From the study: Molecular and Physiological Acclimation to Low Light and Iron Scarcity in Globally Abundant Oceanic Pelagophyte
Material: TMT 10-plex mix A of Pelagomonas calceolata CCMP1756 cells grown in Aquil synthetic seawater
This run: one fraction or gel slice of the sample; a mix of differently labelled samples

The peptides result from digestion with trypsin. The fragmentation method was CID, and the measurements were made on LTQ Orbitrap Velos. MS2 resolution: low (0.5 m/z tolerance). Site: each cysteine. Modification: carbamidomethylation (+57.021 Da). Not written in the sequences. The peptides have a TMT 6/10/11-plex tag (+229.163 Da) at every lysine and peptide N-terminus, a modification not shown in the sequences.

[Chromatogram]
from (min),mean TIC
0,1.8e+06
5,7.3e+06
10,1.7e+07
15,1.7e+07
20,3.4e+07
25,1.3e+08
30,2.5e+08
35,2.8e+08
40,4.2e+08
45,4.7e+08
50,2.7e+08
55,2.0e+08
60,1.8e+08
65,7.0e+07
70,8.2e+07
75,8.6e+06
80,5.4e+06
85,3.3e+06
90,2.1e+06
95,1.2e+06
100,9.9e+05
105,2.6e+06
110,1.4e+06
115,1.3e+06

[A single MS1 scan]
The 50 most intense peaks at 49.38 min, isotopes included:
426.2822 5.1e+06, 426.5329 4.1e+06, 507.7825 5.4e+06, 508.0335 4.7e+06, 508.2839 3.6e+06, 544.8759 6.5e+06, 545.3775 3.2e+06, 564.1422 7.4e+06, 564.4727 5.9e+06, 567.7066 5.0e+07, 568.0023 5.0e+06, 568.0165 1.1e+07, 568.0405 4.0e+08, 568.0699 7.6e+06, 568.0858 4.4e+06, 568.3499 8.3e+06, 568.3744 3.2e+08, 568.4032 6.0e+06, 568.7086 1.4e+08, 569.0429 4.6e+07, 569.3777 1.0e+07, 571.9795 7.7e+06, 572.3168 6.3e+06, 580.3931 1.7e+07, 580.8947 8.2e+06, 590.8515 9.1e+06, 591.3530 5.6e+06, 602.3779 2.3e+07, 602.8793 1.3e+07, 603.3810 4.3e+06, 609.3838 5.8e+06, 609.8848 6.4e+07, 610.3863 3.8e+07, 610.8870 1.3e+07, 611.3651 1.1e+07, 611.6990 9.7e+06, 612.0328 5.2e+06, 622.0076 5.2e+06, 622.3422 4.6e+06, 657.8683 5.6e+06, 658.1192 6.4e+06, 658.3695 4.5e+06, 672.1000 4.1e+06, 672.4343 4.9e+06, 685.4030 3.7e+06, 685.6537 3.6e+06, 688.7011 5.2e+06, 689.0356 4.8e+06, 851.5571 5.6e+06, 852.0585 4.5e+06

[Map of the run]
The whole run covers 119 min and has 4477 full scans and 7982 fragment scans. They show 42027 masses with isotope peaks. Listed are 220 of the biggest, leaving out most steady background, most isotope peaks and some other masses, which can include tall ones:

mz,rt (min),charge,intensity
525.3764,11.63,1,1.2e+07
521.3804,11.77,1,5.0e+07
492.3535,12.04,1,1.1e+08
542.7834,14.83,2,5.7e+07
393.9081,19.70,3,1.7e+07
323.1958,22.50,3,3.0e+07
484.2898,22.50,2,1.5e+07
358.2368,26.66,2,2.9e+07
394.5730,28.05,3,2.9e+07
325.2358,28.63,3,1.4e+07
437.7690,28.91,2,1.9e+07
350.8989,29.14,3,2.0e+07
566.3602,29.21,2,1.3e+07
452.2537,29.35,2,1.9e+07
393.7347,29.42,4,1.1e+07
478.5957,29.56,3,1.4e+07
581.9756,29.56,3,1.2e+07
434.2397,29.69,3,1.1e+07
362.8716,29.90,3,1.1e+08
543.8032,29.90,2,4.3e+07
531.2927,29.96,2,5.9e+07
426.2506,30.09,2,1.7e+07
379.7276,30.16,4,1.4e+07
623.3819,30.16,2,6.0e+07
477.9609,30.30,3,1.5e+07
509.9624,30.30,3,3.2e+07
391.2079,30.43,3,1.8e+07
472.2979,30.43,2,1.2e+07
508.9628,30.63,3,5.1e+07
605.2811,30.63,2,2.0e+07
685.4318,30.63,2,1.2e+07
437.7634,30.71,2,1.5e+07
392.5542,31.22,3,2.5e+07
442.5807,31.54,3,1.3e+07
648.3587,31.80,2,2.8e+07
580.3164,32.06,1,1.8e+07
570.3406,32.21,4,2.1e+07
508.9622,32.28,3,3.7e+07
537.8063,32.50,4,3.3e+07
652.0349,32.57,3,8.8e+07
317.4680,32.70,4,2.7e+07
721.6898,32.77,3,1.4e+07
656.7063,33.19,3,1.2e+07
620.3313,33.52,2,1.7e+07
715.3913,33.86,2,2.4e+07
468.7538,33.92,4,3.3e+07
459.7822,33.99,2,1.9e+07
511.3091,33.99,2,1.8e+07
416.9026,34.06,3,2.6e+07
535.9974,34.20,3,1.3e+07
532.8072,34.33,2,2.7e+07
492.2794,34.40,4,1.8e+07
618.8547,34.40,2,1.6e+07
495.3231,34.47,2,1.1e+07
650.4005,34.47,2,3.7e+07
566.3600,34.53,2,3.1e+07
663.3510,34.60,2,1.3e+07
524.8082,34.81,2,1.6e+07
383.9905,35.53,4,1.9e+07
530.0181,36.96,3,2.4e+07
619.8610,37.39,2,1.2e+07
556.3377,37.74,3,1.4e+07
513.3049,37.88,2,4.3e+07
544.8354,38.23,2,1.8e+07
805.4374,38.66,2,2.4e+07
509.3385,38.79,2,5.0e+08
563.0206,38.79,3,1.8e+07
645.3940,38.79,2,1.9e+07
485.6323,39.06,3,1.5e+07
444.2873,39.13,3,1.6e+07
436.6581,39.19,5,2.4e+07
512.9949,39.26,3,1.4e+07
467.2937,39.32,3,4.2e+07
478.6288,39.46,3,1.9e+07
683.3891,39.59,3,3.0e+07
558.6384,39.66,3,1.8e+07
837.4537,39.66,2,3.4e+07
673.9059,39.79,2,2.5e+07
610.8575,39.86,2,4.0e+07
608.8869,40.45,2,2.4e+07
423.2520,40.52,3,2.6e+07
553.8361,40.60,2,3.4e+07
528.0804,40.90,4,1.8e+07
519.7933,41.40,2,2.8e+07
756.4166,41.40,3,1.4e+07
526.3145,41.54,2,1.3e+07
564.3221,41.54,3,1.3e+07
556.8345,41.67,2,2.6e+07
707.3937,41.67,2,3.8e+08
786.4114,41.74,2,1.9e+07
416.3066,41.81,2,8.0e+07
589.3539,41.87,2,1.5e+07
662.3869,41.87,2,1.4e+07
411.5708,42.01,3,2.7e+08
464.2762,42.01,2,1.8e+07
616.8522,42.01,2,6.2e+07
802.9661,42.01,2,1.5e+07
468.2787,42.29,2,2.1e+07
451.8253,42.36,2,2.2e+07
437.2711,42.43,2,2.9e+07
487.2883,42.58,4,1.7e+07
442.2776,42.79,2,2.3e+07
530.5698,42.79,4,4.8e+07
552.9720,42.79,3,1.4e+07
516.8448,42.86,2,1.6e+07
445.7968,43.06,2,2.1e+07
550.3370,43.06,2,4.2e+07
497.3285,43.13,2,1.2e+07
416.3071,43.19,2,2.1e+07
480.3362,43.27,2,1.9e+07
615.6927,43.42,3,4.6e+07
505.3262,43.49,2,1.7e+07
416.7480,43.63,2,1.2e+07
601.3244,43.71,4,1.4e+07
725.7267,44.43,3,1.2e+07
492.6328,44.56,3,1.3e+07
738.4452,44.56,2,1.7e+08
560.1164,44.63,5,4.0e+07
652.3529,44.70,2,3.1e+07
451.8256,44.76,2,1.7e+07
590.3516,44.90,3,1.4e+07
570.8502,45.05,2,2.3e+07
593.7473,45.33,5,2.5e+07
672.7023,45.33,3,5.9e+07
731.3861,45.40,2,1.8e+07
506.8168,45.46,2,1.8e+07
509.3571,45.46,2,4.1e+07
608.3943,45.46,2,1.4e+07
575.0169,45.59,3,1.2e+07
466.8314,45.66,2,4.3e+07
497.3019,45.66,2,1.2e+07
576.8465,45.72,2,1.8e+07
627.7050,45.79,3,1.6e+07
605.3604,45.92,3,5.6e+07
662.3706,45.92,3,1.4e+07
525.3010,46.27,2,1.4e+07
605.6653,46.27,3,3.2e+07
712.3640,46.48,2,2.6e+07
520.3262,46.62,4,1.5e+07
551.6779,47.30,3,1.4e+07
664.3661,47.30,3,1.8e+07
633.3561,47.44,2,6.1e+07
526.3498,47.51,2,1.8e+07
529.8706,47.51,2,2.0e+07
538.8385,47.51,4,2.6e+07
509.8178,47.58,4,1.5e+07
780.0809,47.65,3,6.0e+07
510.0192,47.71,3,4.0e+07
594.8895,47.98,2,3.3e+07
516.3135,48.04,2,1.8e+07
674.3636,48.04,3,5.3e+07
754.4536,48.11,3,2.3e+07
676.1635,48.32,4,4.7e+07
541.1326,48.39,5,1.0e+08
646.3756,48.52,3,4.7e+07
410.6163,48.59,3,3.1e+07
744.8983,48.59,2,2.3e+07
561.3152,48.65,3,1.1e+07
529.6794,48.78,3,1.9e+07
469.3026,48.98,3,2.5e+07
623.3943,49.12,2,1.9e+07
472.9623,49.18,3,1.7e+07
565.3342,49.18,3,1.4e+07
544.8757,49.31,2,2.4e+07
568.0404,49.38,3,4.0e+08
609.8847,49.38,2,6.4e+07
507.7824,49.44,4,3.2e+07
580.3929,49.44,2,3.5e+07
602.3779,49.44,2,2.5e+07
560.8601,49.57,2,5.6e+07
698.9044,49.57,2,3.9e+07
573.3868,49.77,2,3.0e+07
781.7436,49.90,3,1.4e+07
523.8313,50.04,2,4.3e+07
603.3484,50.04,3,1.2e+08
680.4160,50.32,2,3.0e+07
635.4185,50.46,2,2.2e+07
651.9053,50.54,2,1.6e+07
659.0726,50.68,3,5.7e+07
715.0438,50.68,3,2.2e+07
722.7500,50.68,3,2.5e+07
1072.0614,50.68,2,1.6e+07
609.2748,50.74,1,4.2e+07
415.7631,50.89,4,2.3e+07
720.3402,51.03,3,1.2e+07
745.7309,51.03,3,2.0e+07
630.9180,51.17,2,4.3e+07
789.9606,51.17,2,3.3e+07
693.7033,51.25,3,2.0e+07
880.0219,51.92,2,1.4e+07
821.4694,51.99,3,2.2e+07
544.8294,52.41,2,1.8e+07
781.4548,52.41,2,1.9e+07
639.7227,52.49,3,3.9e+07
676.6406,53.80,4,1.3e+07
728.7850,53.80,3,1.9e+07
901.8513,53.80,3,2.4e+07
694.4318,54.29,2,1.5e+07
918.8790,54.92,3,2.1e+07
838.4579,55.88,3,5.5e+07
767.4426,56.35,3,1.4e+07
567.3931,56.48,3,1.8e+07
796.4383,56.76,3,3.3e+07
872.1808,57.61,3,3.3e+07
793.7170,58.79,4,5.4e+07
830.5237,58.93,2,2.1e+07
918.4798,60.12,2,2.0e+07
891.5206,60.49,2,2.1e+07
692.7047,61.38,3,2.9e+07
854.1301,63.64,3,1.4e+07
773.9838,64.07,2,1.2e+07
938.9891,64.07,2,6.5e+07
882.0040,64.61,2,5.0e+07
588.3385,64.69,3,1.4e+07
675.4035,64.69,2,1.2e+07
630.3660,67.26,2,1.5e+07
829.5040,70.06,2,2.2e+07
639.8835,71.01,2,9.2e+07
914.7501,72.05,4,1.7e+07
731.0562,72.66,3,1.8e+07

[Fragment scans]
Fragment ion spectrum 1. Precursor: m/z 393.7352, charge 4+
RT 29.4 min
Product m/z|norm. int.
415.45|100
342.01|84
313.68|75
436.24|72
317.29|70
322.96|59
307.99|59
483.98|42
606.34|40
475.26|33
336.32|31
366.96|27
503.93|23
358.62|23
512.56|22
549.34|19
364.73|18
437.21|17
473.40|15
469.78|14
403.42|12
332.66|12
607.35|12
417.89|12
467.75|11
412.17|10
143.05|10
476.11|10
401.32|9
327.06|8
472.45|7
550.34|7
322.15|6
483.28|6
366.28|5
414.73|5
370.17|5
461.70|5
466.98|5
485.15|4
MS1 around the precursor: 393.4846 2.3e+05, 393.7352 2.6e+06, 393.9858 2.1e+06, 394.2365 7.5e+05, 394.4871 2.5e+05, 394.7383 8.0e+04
Labelled peaks:
mz,ion
415.45,b3^2
342.01,b5^3
436.24,y3
322.96,b4^3
483.98,b4^2
606.34,y5
512.56,b5^2
549.34,y4
437.21,y3 isotope
607.35,y5 isotope
417.89,b7^3
550.34,y4 isotope
322.15,y2
Leading candidate: QKNHGINFR
Posterior probability: 99%

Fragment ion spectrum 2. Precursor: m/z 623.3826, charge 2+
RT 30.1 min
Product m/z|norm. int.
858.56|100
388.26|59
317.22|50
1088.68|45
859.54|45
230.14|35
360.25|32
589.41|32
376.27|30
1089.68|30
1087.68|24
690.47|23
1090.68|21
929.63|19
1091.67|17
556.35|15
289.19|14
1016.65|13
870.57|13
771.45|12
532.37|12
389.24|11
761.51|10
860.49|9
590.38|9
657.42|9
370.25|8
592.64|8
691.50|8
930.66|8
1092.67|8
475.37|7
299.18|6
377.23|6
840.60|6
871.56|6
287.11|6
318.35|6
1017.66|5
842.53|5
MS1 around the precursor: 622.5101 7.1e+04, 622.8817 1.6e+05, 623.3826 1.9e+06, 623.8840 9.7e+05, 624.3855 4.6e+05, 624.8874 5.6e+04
Labelled peaks:
mz,ion
858.56,y7
388.26,b2
317.22,b1
859.54,y7 isotope
360.25,a2
589.41,y4
376.27,y1
690.47,y5
929.63,y8
556.35,b4
289.19,a1
870.57,b8
771.45,b7
532.37,y3
389.24,b2 isotope
761.51,y6
590.38,y4 isotope
657.42,b5
370.25,b2-H2O
691.50,y5 isotope
930.66,y8 isotope
475.37,y2
377.23,y1 isotope
840.60,y7-H2O
871.56,b8 isotope
842.53,a8
Leading candidate: SAPATGGVK
Posterior probability: 99%

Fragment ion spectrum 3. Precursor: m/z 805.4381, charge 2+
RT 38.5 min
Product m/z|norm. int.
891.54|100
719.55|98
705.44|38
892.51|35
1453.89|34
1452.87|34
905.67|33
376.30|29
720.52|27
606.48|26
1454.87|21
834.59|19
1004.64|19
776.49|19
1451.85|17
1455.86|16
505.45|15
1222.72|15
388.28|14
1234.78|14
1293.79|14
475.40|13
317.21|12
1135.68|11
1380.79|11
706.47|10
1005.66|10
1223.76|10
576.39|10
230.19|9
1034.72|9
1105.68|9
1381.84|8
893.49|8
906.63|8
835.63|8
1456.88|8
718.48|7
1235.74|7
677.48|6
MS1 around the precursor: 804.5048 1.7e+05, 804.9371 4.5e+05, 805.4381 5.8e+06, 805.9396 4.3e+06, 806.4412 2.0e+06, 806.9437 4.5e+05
Labelled peaks:
mz,ion
891.54,b7
719.55,y4
705.44,b5
892.51,b7 isotope
905.67,y6
376.30,y1
720.52,y4 isotope
606.48,y3
834.59,y5
1004.64,b8
776.49,b6
505.45,y2
1222.72,y9
388.28,b2
1234.78,b10
1293.79,y10
475.40,b3
317.21,b1
1135.68,y8
706.47,b5 isotope
1005.66,b8 isotope
1223.76,y9 isotope
576.39,b4
1034.72,y7
1105.68,b9
906.63,y6 isotope
835.63,y5 isotope
1235.74,b10 isotope
677.48,a5
Leading candidate: SASTEADLTEK
Posterior probability: 99%

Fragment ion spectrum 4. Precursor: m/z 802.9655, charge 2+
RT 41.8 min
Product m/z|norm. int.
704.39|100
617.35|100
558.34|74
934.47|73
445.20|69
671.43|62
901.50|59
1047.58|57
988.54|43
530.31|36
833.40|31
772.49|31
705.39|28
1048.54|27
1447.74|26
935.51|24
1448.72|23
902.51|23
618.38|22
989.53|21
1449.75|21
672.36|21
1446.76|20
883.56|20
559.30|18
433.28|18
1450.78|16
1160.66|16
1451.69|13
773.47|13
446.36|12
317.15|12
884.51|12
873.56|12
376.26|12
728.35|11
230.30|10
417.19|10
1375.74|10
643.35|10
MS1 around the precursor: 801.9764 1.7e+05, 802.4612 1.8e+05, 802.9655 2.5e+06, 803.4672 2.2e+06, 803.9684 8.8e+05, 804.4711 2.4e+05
Labelled peaks:
mz,ion
704.39,y5
617.35,y4
558.34,b3
934.47,y7
445.20,b2
671.43,b4
901.50,b6
1047.58,y8
988.54,b7
530.31,a3
833.40,y6
772.49,b5
705.39,y5 isotope
1048.54,y8 isotope
935.51,y7 isotope
902.51,b6 isotope
618.38,y4 isotope
989.53,b7 isotope
672.36,b4 isotope
883.56,b6-H2O
559.30,b3 isotope
433.28,y2
1160.66,y9
773.47,b5 isotope
446.36,b2 isotope
317.15,b1
376.26,y1
417.19,a2 or y6^2
643.35,a4
Leading candidate: SQILTESPSGK
Posterior probability: 99%

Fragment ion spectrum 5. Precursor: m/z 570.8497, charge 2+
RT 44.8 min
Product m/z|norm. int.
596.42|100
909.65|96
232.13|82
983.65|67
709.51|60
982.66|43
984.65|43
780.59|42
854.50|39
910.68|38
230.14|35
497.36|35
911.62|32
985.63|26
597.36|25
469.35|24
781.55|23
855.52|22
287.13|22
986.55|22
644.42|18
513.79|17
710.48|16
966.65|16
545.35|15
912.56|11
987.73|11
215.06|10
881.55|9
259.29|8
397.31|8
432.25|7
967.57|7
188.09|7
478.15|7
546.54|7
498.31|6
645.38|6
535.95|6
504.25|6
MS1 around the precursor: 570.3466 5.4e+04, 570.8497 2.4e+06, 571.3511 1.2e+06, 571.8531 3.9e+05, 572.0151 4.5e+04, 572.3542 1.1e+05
Labelled peaks:
mz,ion
596.42,b4
909.65,b7
232.13,y2
709.51,b5
780.59,b6
854.50,y8
910.68,b7 isotope
497.36,b3
597.36,b4 isotope
469.35,a3
781.55,b6 isotope
855.52,y8 isotope
287.13,b1
644.42,y6
710.48,b5 isotope
966.65,b8
545.35,y5
215.06,y2-NH3
881.55,a7
259.29,a1
432.25,y4
967.57,b8 isotope
546.54,y5 isotope
498.31,b3 isotope
645.38,y6 isotope
Leading candidate: GPIVLAEGR
Posterior probability: 99%

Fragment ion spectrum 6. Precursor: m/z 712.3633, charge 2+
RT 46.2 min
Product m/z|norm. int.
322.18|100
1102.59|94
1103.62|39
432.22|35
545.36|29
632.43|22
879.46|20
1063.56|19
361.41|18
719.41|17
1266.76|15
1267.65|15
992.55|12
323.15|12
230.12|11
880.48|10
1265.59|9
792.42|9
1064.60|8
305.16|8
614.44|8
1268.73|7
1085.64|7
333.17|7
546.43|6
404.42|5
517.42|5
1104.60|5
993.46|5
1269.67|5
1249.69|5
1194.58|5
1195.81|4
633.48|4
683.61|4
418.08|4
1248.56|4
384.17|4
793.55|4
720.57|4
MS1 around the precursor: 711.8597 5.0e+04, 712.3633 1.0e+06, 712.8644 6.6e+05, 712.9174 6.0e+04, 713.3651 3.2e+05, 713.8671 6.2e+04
Labelled peaks:
mz,ion
322.18,y2
1102.59,b9
1103.62,b9 isotope
432.22,b2
545.36,b3
632.43,b4
879.46,y8
1063.56,y10
361.41,b1
719.41,b5
992.55,y9
880.48,y8 isotope
792.42,y7
1064.60,y10 isotope
614.44,b4-H2O
1085.64,b9-NH3
333.17,a1
546.43,b3 isotope
404.42,a2
517.42,a3
993.46,y9 isotope
1249.69,b10
633.48,b4 isotope
793.55,y7 isotope
720.57,b5 isotope
Leading candidate: MAISSPGNDFR
Posterior probability: 99%

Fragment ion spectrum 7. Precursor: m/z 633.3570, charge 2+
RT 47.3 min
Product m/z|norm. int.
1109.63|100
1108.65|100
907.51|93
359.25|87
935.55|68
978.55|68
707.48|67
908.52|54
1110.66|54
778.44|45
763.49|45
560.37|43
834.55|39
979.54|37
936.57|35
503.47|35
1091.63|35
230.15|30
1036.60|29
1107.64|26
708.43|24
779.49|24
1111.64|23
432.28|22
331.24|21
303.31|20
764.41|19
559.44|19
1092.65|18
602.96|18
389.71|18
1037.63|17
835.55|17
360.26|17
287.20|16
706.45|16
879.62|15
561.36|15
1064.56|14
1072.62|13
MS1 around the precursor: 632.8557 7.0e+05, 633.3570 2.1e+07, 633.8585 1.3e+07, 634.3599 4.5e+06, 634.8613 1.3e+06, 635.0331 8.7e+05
Labelled peaks:
mz,ion
907.51,b7
359.25,y3
935.55,y9
978.55,b8
707.48,b5
908.52,b7 isotope
778.44,b6
763.49,y7
560.37,b4
834.55,y8
979.54,b8 isotope
936.57,y9 isotope
503.47,b3
1091.63,b9
708.43,b5 isotope
779.49,b6 isotope
432.28,b2
331.24,b1
303.31,a1
764.41,y7 isotope
559.44,y5
1092.65,b9 isotope
835.55,y8 isotope
360.26,y3 isotope
706.45,y6
561.36,b4 isotope
Leading candidate: TTAGFAEALR
Posterior probability: 99%

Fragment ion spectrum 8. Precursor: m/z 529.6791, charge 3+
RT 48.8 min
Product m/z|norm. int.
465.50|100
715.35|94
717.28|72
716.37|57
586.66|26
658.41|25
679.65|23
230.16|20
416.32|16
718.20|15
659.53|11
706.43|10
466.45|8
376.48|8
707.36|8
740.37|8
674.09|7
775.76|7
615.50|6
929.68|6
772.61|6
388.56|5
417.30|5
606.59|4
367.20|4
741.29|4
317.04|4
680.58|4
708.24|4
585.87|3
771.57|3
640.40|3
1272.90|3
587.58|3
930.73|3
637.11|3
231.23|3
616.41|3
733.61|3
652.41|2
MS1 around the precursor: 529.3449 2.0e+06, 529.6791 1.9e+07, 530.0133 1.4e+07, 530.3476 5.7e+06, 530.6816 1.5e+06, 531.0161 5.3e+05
Labelled peaks:
mz,ion
465.50,y4^2
715.35,y2-H2O
716.37,y2-H2O isotope
586.66,y6^2
658.41,b3
416.32,b1
659.53,b3 isotope
376.48,y1
929.68,y4
417.30,b1 isotope
606.59,b6^2
640.40,b3-H2O
930.73,y4 isotope
733.61,y2
Leading candidate: WLEPVKK
Posterior probability: 95%

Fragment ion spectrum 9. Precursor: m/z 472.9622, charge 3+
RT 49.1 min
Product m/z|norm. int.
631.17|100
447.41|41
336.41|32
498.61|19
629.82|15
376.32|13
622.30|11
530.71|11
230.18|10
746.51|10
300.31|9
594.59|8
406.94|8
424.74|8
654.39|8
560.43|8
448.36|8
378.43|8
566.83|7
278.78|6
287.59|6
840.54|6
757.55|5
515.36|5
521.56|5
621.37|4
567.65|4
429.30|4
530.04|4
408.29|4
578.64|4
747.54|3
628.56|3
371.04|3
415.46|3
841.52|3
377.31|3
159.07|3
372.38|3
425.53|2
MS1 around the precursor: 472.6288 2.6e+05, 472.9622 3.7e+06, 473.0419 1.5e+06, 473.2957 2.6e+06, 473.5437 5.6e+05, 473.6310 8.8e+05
Labelled peaks:
mz,ion
447.41,y2
336.41,b4^2
376.32,y1
746.51,y4
654.39,b4-NH3
560.43,y3
448.36,y2 isotope
278.78,b3^2
521.56,b7^2
747.54,y4 isotope
377.31,y1 isotope
159.07,imm W
372.38,a2
Leading candidate: GIRDWIAK
Posterior probability: 99%

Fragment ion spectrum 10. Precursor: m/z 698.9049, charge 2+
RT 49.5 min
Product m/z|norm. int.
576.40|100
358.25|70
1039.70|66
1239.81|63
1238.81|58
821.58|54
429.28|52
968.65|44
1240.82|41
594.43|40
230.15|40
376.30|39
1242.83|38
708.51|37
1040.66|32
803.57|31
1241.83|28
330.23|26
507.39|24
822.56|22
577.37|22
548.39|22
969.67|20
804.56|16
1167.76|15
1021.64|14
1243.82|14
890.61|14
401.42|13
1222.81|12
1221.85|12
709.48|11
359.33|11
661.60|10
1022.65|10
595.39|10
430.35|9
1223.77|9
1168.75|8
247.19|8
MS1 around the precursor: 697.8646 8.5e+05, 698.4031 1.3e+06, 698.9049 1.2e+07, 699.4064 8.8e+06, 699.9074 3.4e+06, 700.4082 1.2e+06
Labelled peaks:
mz,ion
576.40,b3
358.25,b1
1039.70,y7
821.58,y5
429.28,b2
968.65,y6
594.43,y3
376.30,y1
708.51,y4
1040.66,y7 isotope
803.57,b5
330.23,a1
507.39,y2
822.56,y5 isotope
548.39,a3
969.67,y6 isotope
1021.64,b7
890.61,b6
401.42,a2
709.48,y4 isotope
595.39,y3 isotope
430.35,b2 isotope
Leading candidate: QAFLNSMK
Posterior probability: 99%

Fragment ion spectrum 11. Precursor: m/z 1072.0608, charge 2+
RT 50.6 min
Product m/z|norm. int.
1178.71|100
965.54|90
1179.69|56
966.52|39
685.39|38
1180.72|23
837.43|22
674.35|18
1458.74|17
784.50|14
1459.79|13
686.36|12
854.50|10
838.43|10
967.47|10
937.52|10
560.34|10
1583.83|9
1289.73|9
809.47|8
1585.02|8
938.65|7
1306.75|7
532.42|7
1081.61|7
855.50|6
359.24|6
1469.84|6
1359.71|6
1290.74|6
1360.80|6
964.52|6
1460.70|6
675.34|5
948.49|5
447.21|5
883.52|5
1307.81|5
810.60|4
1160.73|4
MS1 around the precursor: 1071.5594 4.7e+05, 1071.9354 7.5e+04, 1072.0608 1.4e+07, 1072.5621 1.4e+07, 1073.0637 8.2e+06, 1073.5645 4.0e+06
Labelled peaks:
mz,ion
1178.71,y12
965.54,b6
1179.69,y12 isotope
966.52,b6 isotope
685.39,y7
837.43,b5
674.35,b4
1458.74,b11
784.50,y8
1459.79,b11 isotope
686.36,y7 isotope
838.43,b5 isotope
937.52,a6
560.34,b3
1583.83,y15
1289.73,y13-NH3
809.47,a5
1585.02,y15 isotope
1306.75,y13
1081.61,y11
359.24,y3
1469.84,y14
1359.71,b10
1290.74,y13-NH3 isotope
1360.80,b10 isotope
675.34,b4 isotope
948.49,b6-NH3
447.21,b2
883.52,y9
1307.81,y13 isotope
1160.73,y12-H2O
Leading candidate: CGINYQPPTVVPGGDLAR
Posterior probability: 99%

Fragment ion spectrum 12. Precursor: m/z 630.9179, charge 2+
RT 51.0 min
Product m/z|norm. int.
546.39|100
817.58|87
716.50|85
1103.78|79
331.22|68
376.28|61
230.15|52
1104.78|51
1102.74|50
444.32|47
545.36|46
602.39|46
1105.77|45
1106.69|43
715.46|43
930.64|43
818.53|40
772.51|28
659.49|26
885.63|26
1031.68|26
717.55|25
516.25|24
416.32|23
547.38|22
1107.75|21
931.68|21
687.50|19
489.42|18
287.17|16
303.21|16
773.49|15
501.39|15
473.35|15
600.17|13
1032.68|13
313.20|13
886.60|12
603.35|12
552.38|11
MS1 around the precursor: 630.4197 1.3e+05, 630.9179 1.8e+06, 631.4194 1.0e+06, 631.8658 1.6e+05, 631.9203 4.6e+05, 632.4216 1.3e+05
Labelled peaks:
mz,ion
546.39,y3
817.58,y6
716.50,y5
331.22,b1
376.28,y1
444.32,b2
545.36,b3
602.39,b4
715.46,b5
930.64,y7
818.53,y6 isotope
772.51,b6
659.49,y4
885.63,b7
717.55,y5 isotope
416.32,a2
547.38,y3 isotope
931.68,y7 isotope
687.50,a5
489.42,y2
303.21,a1
773.49,b6 isotope
886.60,b7 isotope
603.35,b4 isotope
Leading candidate: TITGLGLK
Posterior probability: 99%

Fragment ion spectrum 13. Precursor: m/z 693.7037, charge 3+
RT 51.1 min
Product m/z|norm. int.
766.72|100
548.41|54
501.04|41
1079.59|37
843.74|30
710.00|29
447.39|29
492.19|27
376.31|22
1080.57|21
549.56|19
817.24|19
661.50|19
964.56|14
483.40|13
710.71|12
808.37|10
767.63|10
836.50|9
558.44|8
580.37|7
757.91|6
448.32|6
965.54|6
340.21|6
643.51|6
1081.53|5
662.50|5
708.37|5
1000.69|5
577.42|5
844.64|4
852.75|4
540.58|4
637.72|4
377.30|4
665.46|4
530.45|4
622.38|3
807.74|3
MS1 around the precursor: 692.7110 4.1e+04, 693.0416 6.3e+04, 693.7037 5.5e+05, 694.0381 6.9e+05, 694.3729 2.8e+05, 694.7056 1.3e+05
Labelled peaks:
mz,ion
766.72,b12^2
548.41,y3
501.04,y7^2
1079.59,b8
843.74,b14-H2O^2
710.00,b11^2
447.39,y2
376.31,y1
1080.57,b8 isotope
549.56,y3 isotope
817.24,b13^2
661.50,y4
964.56,b7
836.50,b5
558.44,y8^2
965.54,b7 isotope
643.51,y4-H2O
662.50,y4 isotope
708.37,b4
1000.69,y7
577.42,b3
377.30,y1 isotope
530.45,y3-H2O
622.38,y10^2
Leading candidate: AFEMQGADPNQLTAK
Posterior probability: 99%

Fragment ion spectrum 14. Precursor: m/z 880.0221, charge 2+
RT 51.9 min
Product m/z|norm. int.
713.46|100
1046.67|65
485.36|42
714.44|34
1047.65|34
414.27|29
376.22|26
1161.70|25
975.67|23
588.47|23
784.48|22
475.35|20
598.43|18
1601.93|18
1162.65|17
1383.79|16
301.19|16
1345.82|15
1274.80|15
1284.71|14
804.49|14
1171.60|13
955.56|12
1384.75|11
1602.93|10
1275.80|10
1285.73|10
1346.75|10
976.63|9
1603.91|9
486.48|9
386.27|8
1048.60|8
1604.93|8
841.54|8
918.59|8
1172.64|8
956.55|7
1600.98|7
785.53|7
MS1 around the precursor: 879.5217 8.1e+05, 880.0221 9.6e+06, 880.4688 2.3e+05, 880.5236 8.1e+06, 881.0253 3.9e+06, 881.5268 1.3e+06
Labelled peaks:
mz,ion
713.46,b5
1046.67,y8
485.36,b3
714.44,b5 isotope
1047.65,y8 isotope
414.27,b2
376.22,y1
1161.70,y9
975.67,y7
588.47,y3
784.48,b6
475.35,y2
598.43,b4
1162.65,y9 isotope
1383.79,b12
301.19,b1
1345.82,y11
1274.80,y10
1284.71,b11
804.49,y5
1171.60,b10
955.56,b8
1384.75,b12 isotope
1275.80,y10 isotope
1285.73,b11 isotope
1346.75,y11 isotope
976.63,y7 isotope
486.48,b3 isotope
386.27,a2
841.54,b7
918.59,y6
1172.64,b10 isotope
956.55,b8 isotope
785.53,b6 isotope
Leading candidate: ALALDAGNSEIVK
Posterior probability: 99%

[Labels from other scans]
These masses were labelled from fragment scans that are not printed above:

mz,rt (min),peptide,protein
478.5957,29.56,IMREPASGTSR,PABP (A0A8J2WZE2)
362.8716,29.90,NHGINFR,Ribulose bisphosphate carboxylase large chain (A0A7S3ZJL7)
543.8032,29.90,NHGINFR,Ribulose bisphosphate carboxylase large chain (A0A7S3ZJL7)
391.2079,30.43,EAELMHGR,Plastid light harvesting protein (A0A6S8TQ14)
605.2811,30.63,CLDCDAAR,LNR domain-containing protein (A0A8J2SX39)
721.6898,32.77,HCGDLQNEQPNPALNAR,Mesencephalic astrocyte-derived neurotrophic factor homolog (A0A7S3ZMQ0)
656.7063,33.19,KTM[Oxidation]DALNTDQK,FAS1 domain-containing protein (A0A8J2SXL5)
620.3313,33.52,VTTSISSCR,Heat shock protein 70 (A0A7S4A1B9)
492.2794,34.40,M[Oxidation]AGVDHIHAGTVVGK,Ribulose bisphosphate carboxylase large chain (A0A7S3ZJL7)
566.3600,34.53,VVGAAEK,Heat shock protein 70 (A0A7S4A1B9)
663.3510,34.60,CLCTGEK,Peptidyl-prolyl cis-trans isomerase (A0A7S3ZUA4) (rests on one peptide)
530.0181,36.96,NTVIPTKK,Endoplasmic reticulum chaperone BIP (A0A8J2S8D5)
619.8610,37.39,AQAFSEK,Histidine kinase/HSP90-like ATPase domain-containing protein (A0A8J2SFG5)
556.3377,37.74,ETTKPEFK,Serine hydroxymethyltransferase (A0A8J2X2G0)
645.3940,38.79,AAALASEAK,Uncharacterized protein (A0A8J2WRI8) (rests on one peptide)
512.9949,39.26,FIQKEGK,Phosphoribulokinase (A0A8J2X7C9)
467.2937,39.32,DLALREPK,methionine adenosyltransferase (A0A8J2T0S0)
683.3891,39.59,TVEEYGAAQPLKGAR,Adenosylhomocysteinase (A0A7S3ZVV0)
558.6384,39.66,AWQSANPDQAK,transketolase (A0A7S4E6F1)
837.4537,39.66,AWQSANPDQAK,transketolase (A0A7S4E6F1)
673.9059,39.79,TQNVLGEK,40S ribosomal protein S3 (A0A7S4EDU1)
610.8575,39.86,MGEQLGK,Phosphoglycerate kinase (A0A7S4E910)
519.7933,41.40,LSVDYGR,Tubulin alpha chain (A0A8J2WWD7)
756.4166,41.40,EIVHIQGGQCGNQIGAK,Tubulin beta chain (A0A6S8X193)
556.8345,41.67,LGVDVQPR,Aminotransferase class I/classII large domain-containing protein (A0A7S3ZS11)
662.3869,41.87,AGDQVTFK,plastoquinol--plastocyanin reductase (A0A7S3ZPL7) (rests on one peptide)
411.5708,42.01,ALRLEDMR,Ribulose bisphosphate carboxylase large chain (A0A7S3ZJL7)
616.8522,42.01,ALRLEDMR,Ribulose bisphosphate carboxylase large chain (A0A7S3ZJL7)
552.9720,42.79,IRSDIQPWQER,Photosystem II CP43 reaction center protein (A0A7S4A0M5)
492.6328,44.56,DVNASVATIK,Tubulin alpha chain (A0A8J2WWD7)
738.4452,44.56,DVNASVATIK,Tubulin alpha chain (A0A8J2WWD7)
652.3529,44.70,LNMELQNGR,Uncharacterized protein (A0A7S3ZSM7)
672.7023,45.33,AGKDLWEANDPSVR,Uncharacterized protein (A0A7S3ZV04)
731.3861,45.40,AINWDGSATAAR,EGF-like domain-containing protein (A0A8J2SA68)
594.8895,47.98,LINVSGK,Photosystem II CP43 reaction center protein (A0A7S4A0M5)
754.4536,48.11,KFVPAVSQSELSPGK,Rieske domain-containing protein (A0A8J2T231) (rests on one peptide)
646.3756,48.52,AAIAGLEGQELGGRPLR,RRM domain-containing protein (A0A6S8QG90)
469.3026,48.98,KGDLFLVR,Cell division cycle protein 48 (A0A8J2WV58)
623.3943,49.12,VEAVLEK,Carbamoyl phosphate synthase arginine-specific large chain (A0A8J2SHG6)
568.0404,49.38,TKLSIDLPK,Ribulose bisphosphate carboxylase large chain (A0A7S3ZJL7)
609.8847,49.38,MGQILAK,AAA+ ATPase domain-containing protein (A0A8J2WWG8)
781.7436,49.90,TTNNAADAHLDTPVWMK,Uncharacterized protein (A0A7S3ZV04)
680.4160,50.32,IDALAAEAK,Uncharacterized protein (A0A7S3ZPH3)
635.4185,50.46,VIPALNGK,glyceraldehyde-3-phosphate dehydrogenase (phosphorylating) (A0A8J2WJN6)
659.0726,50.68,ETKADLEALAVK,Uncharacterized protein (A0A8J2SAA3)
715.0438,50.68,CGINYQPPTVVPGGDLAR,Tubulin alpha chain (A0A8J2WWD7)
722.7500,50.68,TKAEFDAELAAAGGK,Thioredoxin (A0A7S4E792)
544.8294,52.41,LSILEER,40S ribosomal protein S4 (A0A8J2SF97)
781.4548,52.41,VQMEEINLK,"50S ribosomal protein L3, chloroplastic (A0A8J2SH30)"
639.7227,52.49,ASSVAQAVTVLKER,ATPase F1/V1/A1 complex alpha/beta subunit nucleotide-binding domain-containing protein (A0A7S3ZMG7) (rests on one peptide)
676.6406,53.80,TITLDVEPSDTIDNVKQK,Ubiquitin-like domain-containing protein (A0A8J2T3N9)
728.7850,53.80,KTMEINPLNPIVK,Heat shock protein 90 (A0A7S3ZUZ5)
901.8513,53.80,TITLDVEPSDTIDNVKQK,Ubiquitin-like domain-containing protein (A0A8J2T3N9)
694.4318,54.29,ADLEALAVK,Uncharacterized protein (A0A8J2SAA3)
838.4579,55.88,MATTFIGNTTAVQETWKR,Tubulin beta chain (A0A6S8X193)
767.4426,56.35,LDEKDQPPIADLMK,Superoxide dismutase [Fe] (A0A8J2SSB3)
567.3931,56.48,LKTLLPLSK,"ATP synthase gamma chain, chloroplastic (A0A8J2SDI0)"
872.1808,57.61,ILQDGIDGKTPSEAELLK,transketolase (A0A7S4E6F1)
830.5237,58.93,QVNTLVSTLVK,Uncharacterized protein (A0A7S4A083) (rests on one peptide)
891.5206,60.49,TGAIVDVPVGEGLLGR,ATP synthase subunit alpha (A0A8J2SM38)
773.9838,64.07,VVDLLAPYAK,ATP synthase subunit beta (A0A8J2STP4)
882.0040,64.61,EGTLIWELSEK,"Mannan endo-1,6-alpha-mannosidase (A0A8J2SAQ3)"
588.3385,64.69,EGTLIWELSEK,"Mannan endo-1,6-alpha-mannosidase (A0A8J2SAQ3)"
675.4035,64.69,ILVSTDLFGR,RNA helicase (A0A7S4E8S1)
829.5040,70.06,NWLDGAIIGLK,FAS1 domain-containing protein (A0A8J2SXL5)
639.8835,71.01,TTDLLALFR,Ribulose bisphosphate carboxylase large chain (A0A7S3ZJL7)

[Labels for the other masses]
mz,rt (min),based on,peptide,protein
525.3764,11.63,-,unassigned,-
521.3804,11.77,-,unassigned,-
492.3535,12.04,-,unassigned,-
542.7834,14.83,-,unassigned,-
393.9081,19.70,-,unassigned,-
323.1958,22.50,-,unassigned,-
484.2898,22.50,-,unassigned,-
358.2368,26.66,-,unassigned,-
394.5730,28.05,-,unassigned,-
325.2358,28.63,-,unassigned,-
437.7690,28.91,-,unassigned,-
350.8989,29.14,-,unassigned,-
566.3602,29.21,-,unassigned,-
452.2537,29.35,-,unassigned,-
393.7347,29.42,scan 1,QKNHGINFR,Ribulose bisphosphate carboxylase large chain (A0A7S3ZJL7)
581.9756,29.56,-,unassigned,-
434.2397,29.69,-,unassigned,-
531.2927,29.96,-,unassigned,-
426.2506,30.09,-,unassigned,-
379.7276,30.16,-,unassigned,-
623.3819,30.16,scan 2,SAPATGGVK,Histone H3 (A0A8J2SMC0)
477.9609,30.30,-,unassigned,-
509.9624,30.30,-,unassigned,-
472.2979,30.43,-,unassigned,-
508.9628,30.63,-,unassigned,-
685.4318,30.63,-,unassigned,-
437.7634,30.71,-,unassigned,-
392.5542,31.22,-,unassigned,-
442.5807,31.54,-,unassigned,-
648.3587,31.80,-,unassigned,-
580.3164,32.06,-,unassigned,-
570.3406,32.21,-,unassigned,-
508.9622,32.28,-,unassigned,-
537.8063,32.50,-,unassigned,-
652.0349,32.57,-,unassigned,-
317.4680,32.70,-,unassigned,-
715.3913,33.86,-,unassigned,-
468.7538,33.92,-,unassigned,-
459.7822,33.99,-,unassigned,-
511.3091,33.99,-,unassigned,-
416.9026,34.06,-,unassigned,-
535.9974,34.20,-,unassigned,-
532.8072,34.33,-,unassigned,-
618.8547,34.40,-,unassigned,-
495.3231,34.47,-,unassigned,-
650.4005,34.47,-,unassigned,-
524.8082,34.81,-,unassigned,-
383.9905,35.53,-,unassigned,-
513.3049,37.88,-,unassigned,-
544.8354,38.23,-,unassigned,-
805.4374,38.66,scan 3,SASTEADLTEK,"50S ribosomal protein L3, chloroplastic (A0A8J2SH30)"
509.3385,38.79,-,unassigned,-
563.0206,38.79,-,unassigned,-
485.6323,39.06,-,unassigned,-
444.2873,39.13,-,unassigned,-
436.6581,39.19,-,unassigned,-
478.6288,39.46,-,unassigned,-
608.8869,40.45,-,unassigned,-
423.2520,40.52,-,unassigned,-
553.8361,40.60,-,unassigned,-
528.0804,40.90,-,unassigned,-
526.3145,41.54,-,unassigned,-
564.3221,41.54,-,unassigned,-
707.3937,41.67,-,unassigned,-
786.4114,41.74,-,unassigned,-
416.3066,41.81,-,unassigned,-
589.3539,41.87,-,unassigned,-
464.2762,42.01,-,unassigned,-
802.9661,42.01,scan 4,SQILTESPSGK,ferredoxin--NADP(+) reductase (A0A8J2ST07)
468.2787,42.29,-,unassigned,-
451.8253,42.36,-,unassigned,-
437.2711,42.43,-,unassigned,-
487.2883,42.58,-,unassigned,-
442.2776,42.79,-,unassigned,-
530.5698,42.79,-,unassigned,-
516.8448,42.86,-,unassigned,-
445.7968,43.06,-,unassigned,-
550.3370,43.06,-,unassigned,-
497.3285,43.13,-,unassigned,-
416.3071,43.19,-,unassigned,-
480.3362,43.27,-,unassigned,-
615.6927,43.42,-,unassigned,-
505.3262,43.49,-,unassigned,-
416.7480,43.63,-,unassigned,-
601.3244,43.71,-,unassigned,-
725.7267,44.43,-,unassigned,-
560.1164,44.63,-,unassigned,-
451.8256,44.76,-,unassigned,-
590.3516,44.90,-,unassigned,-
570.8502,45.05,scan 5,GPIVLAEGR,Adenosylhomocysteinase (A0A7S3ZVV0)
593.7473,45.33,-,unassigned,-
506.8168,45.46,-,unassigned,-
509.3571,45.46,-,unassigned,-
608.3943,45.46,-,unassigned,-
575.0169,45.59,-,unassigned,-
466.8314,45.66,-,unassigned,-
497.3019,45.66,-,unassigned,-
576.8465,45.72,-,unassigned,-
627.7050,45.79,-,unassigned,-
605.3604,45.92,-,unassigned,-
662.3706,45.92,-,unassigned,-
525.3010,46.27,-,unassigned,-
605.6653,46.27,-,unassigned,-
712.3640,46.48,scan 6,MAISSPGNDFR,GS catalytic domain-containing protein (A0A8J2S3P4)
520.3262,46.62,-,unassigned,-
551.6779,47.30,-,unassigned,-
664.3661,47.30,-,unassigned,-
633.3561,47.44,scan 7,TTAGFAEALR,"Mannan endo-1,6-alpha-mannosidase (A0A8J2SAQ3)"
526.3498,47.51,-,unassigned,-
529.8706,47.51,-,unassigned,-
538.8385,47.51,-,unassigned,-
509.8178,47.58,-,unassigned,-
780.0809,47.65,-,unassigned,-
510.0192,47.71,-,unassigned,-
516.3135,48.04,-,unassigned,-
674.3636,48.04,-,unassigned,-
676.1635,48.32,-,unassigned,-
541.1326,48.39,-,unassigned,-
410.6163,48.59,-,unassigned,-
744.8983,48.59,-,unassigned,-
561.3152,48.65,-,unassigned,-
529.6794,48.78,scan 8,WLEPVKK,"Cytochrome c peroxidase, mitochondrial (A0A7S4A0A6)"
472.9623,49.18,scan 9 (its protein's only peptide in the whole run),GIRDWIAK,Triosephosphate isomerase (A0A6S8WJ51) (rests on one peptide)
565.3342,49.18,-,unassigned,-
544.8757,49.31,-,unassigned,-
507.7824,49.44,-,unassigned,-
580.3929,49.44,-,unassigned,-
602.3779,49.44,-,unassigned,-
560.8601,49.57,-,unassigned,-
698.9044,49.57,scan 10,QAFLNSMK,Uncharacterized protein (A0A7S3ZV04)
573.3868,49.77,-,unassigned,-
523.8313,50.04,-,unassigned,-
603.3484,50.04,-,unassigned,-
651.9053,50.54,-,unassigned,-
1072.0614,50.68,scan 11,CGINYQPPTVVPGGDLAR,Tubulin alpha chain (A0A8J2WWD7)
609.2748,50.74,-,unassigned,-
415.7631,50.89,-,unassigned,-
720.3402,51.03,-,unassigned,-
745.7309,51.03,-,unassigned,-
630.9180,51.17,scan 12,TITGLGLK,"50S ribosomal protein L12, chloroplastic (A0A7S3ZQF9)"
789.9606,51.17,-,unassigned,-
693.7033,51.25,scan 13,AFEMQGADPNQLTAK,Thioredoxin (A0A7S4E792)
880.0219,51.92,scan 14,ALALDAGNSEIVK,Uncharacterized protein (A0A8J2SSQ9)
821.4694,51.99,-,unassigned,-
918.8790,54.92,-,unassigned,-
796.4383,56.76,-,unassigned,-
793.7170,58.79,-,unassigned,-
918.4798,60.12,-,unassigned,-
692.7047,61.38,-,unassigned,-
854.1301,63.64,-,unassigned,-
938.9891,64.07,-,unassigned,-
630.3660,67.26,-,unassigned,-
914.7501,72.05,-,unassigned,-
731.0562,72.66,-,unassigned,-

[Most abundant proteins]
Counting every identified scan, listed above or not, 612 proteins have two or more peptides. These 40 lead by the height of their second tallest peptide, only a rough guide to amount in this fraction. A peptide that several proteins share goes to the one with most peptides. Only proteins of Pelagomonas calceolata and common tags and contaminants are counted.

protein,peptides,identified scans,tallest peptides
"Ribulose bisphosphate carboxylase large chain (PCAL00307_LOCUS749, A0A7S3ZJL7)",20,35,4.0e+08 2.7e+08 1.1e+08
"Mannan endo-1,6-alpha-mannosidase (PECAL_2P09050, A0A8J2SAQ3)",5,10,6.1e+07 5.0e+07 1.9e+06
"50S ribosomal protein L12, chloroplastic (PCAL00307_LOCUS5842, A0A7S3ZQF9)",2,2,4.3e+07 4.3e+07
"Uncharacterized protein (PCAL00307_LOCUS10321, A0A7S3ZV04)",5,6,5.9e+07 3.9e+07 1.4e+07
"transketolase (PCAL00307_LOCUS8523, A0A7S4E6F1)",8,10,3.4e+07 3.3e+07 1.5e+07
"Tubulin alpha chain (PECAL_2P15210, A0A8J2WWD7)",6,11,1.7e+08 2.8e+07 2.2e+07
"Tubulin beta chain (PCAL00307_LOCUS15968, A0A6S8X193)",11,22,5.5e+07 2.5e+07 1.4e+07
"Adenosylhomocysteinase (PCAL00307_LOCUS10889, A0A7S3ZVV0)",7,9,3.0e+07 2.3e+07 4.9e+06
"Thioredoxin (PCAL00307_LOCUS10064, A0A7S4E792)",3,5,2.5e+07 2.0e+07 2.8e+05
"50S ribosomal protein L3, chloroplastic (PECAL_3P16720, A0A8J2SH30)",4,8,2.4e+07 1.9e+07 5.6e+06
"Heat shock protein 70 (PCAL00307_LOCUS15665, A0A7S4A1B9)",2,2,3.1e+07 1.7e+07
"Uncharacterized protein (PECAL_2P11470, A0A8J2SAA3)",3,3,5.7e+07 1.5e+07 2.3e+05
"Photosystem II CP43 reaction center protein (PCAL00307_LOCUS15663, A0A7S4A0M5)",3,3,3.3e+07 1.4e+07 4.2e+06
"FAS1 domain-containing protein (PECAL_5P12250, A0A8J2SXL5)",6,8,2.2e+07 1.2e+07 3.1e+06
"Phosphoglycerate kinase (PCAL00307_LOCUS12617, A0A7S4E910)",8,10,4.0e+07 1.1e+07 7.9e+06
"RRM domain-containing protein (PCAL00307_LOCUS176, A0A6S8QG90)",2,4,4.7e+07 1.0e+07
"ATP synthase gamma chain, chloroplastic (PECAL_2P14720, A0A8J2SDI0)",6,8,1.8e+07 9.7e+06 6.5e+06
"40S ribosomal protein S3 (PCAL00307_LOCUS21787, A0A7S4EDU1)",3,4,2.5e+07 9.3e+06 1.3e+06
"Aminotransferase class I/classII large domain-containing protein (PCAL00307_LOCUS7466, A0A7S3ZS11)",6,8,2.6e+07 9.1e+06 2.1e+06
"glyceraldehyde-3-phosphate dehydrogenase (phosphorylating) (PECAL_3P12750, A0A8J2WJN6)",7,7,2.2e+07 8.9e+06 5.1e+06
"Urea transporter (PCAL00307_LOCUS14949, A0A7S4A030)",4,4,9.5e+06 8.9e+06 1.7e+06
"Plastid lipid-associated protein/fibrillin conserved domain-containing protein (PCAL00307_LOCUS20939, A0A7S4A707)",2,3,9.6e+06 8.7e+06
"Guanine nucleotide-binding protein subunit beta-like protein (PECAL_4P25320, A0A8J2X520)",3,4,9.7e+06 8.6e+06 0
"Uncharacterized protein (PECAL_4P07370, A0A8J2SS21)",2,3,1.1e+07 8.5e+06
"40S ribosomal protein S24 (PECAL_1P15430, A0A8J2WEF7)",3,3,1.0e+07 8.1e+06 2.4e+06
"Fructose-bisphosphate aldolase (PECAL_1P30670, A0A8J2S7Y7)",5,5,1.0e+07 8.0e+06 1.0e+06
"60S ribosomal protein L13a (PCAL00307_LOCUS20753, A0A7S4A6M8)",3,3,9.4e+06 8.0e+06 9.2e+05
"nucleoside-diphosphate kinase (PCAL00307_LOCUS1091, A0A7S3ZK71)",2,2,8.2e+06 7.7e+06
"ATP synthase subunit beta (PECAL_5P13680, A0A8J2STP4)",6,11,1.2e+07 7.5e+06 3.1e+06
"Cell division cycle protein 48 (PECAL_2P16270, A0A8J2WV58)",10,13,2.5e+07 7.4e+06 4.1e+06
"Plastid light harvesting protein (PCAL00307_LOCUS15840, A0A7S4A0Z1)",3,4,7.2e+06 7.0e+06 4.8e+04
"UDP-glucose 6-dehydrogenase (PCAL00307_LOCUS2929, A0A7S3ZM88)",8,9,1.1e+07 6.7e+06 3.2e+06
"Uncharacterized protein (PECAL_4P08360, A0A8J2SSQ9)",4,5,1.4e+07 6.4e+06 1.9e+06
"Superoxide dismutase [Fe] (PECAL_4P05270, A0A8J2SSB3)",4,4,1.4e+07 6.1e+06 1.0e+06
"Cation-transporting P-type ATPase N-terminal domain-containing protein (PECAL_6P04890, A0A8J2T1N8)",9,13,6.2e+06 5.9e+06 4.7e+06
"Acetyl-CoA carboxylase (PCAL00307_LOCUS13123, A0A7S4E955)",6,7,8.3e+06 5.9e+06 1.4e+06
"Nucleoid-associated protein (PCAL00307_LOCUS22008, A0A7S4A7U3)",2,2,8.7e+06 5.9e+06
"PABP (PECAL_4P09310, A0A8J2WZE2)",6,8,1.4e+07 5.7e+06 2.2e+06
"GS catalytic domain-containing protein (PECAL_1P07940, A0A8J2S3P4)",8,11,2.6e+07 5.6e+06 2.0e+06
"Histone H3 (PECAL_4P08210, A0A8J2SMC0)",5,5,6.0e+07 5.6e+06 3.1e+06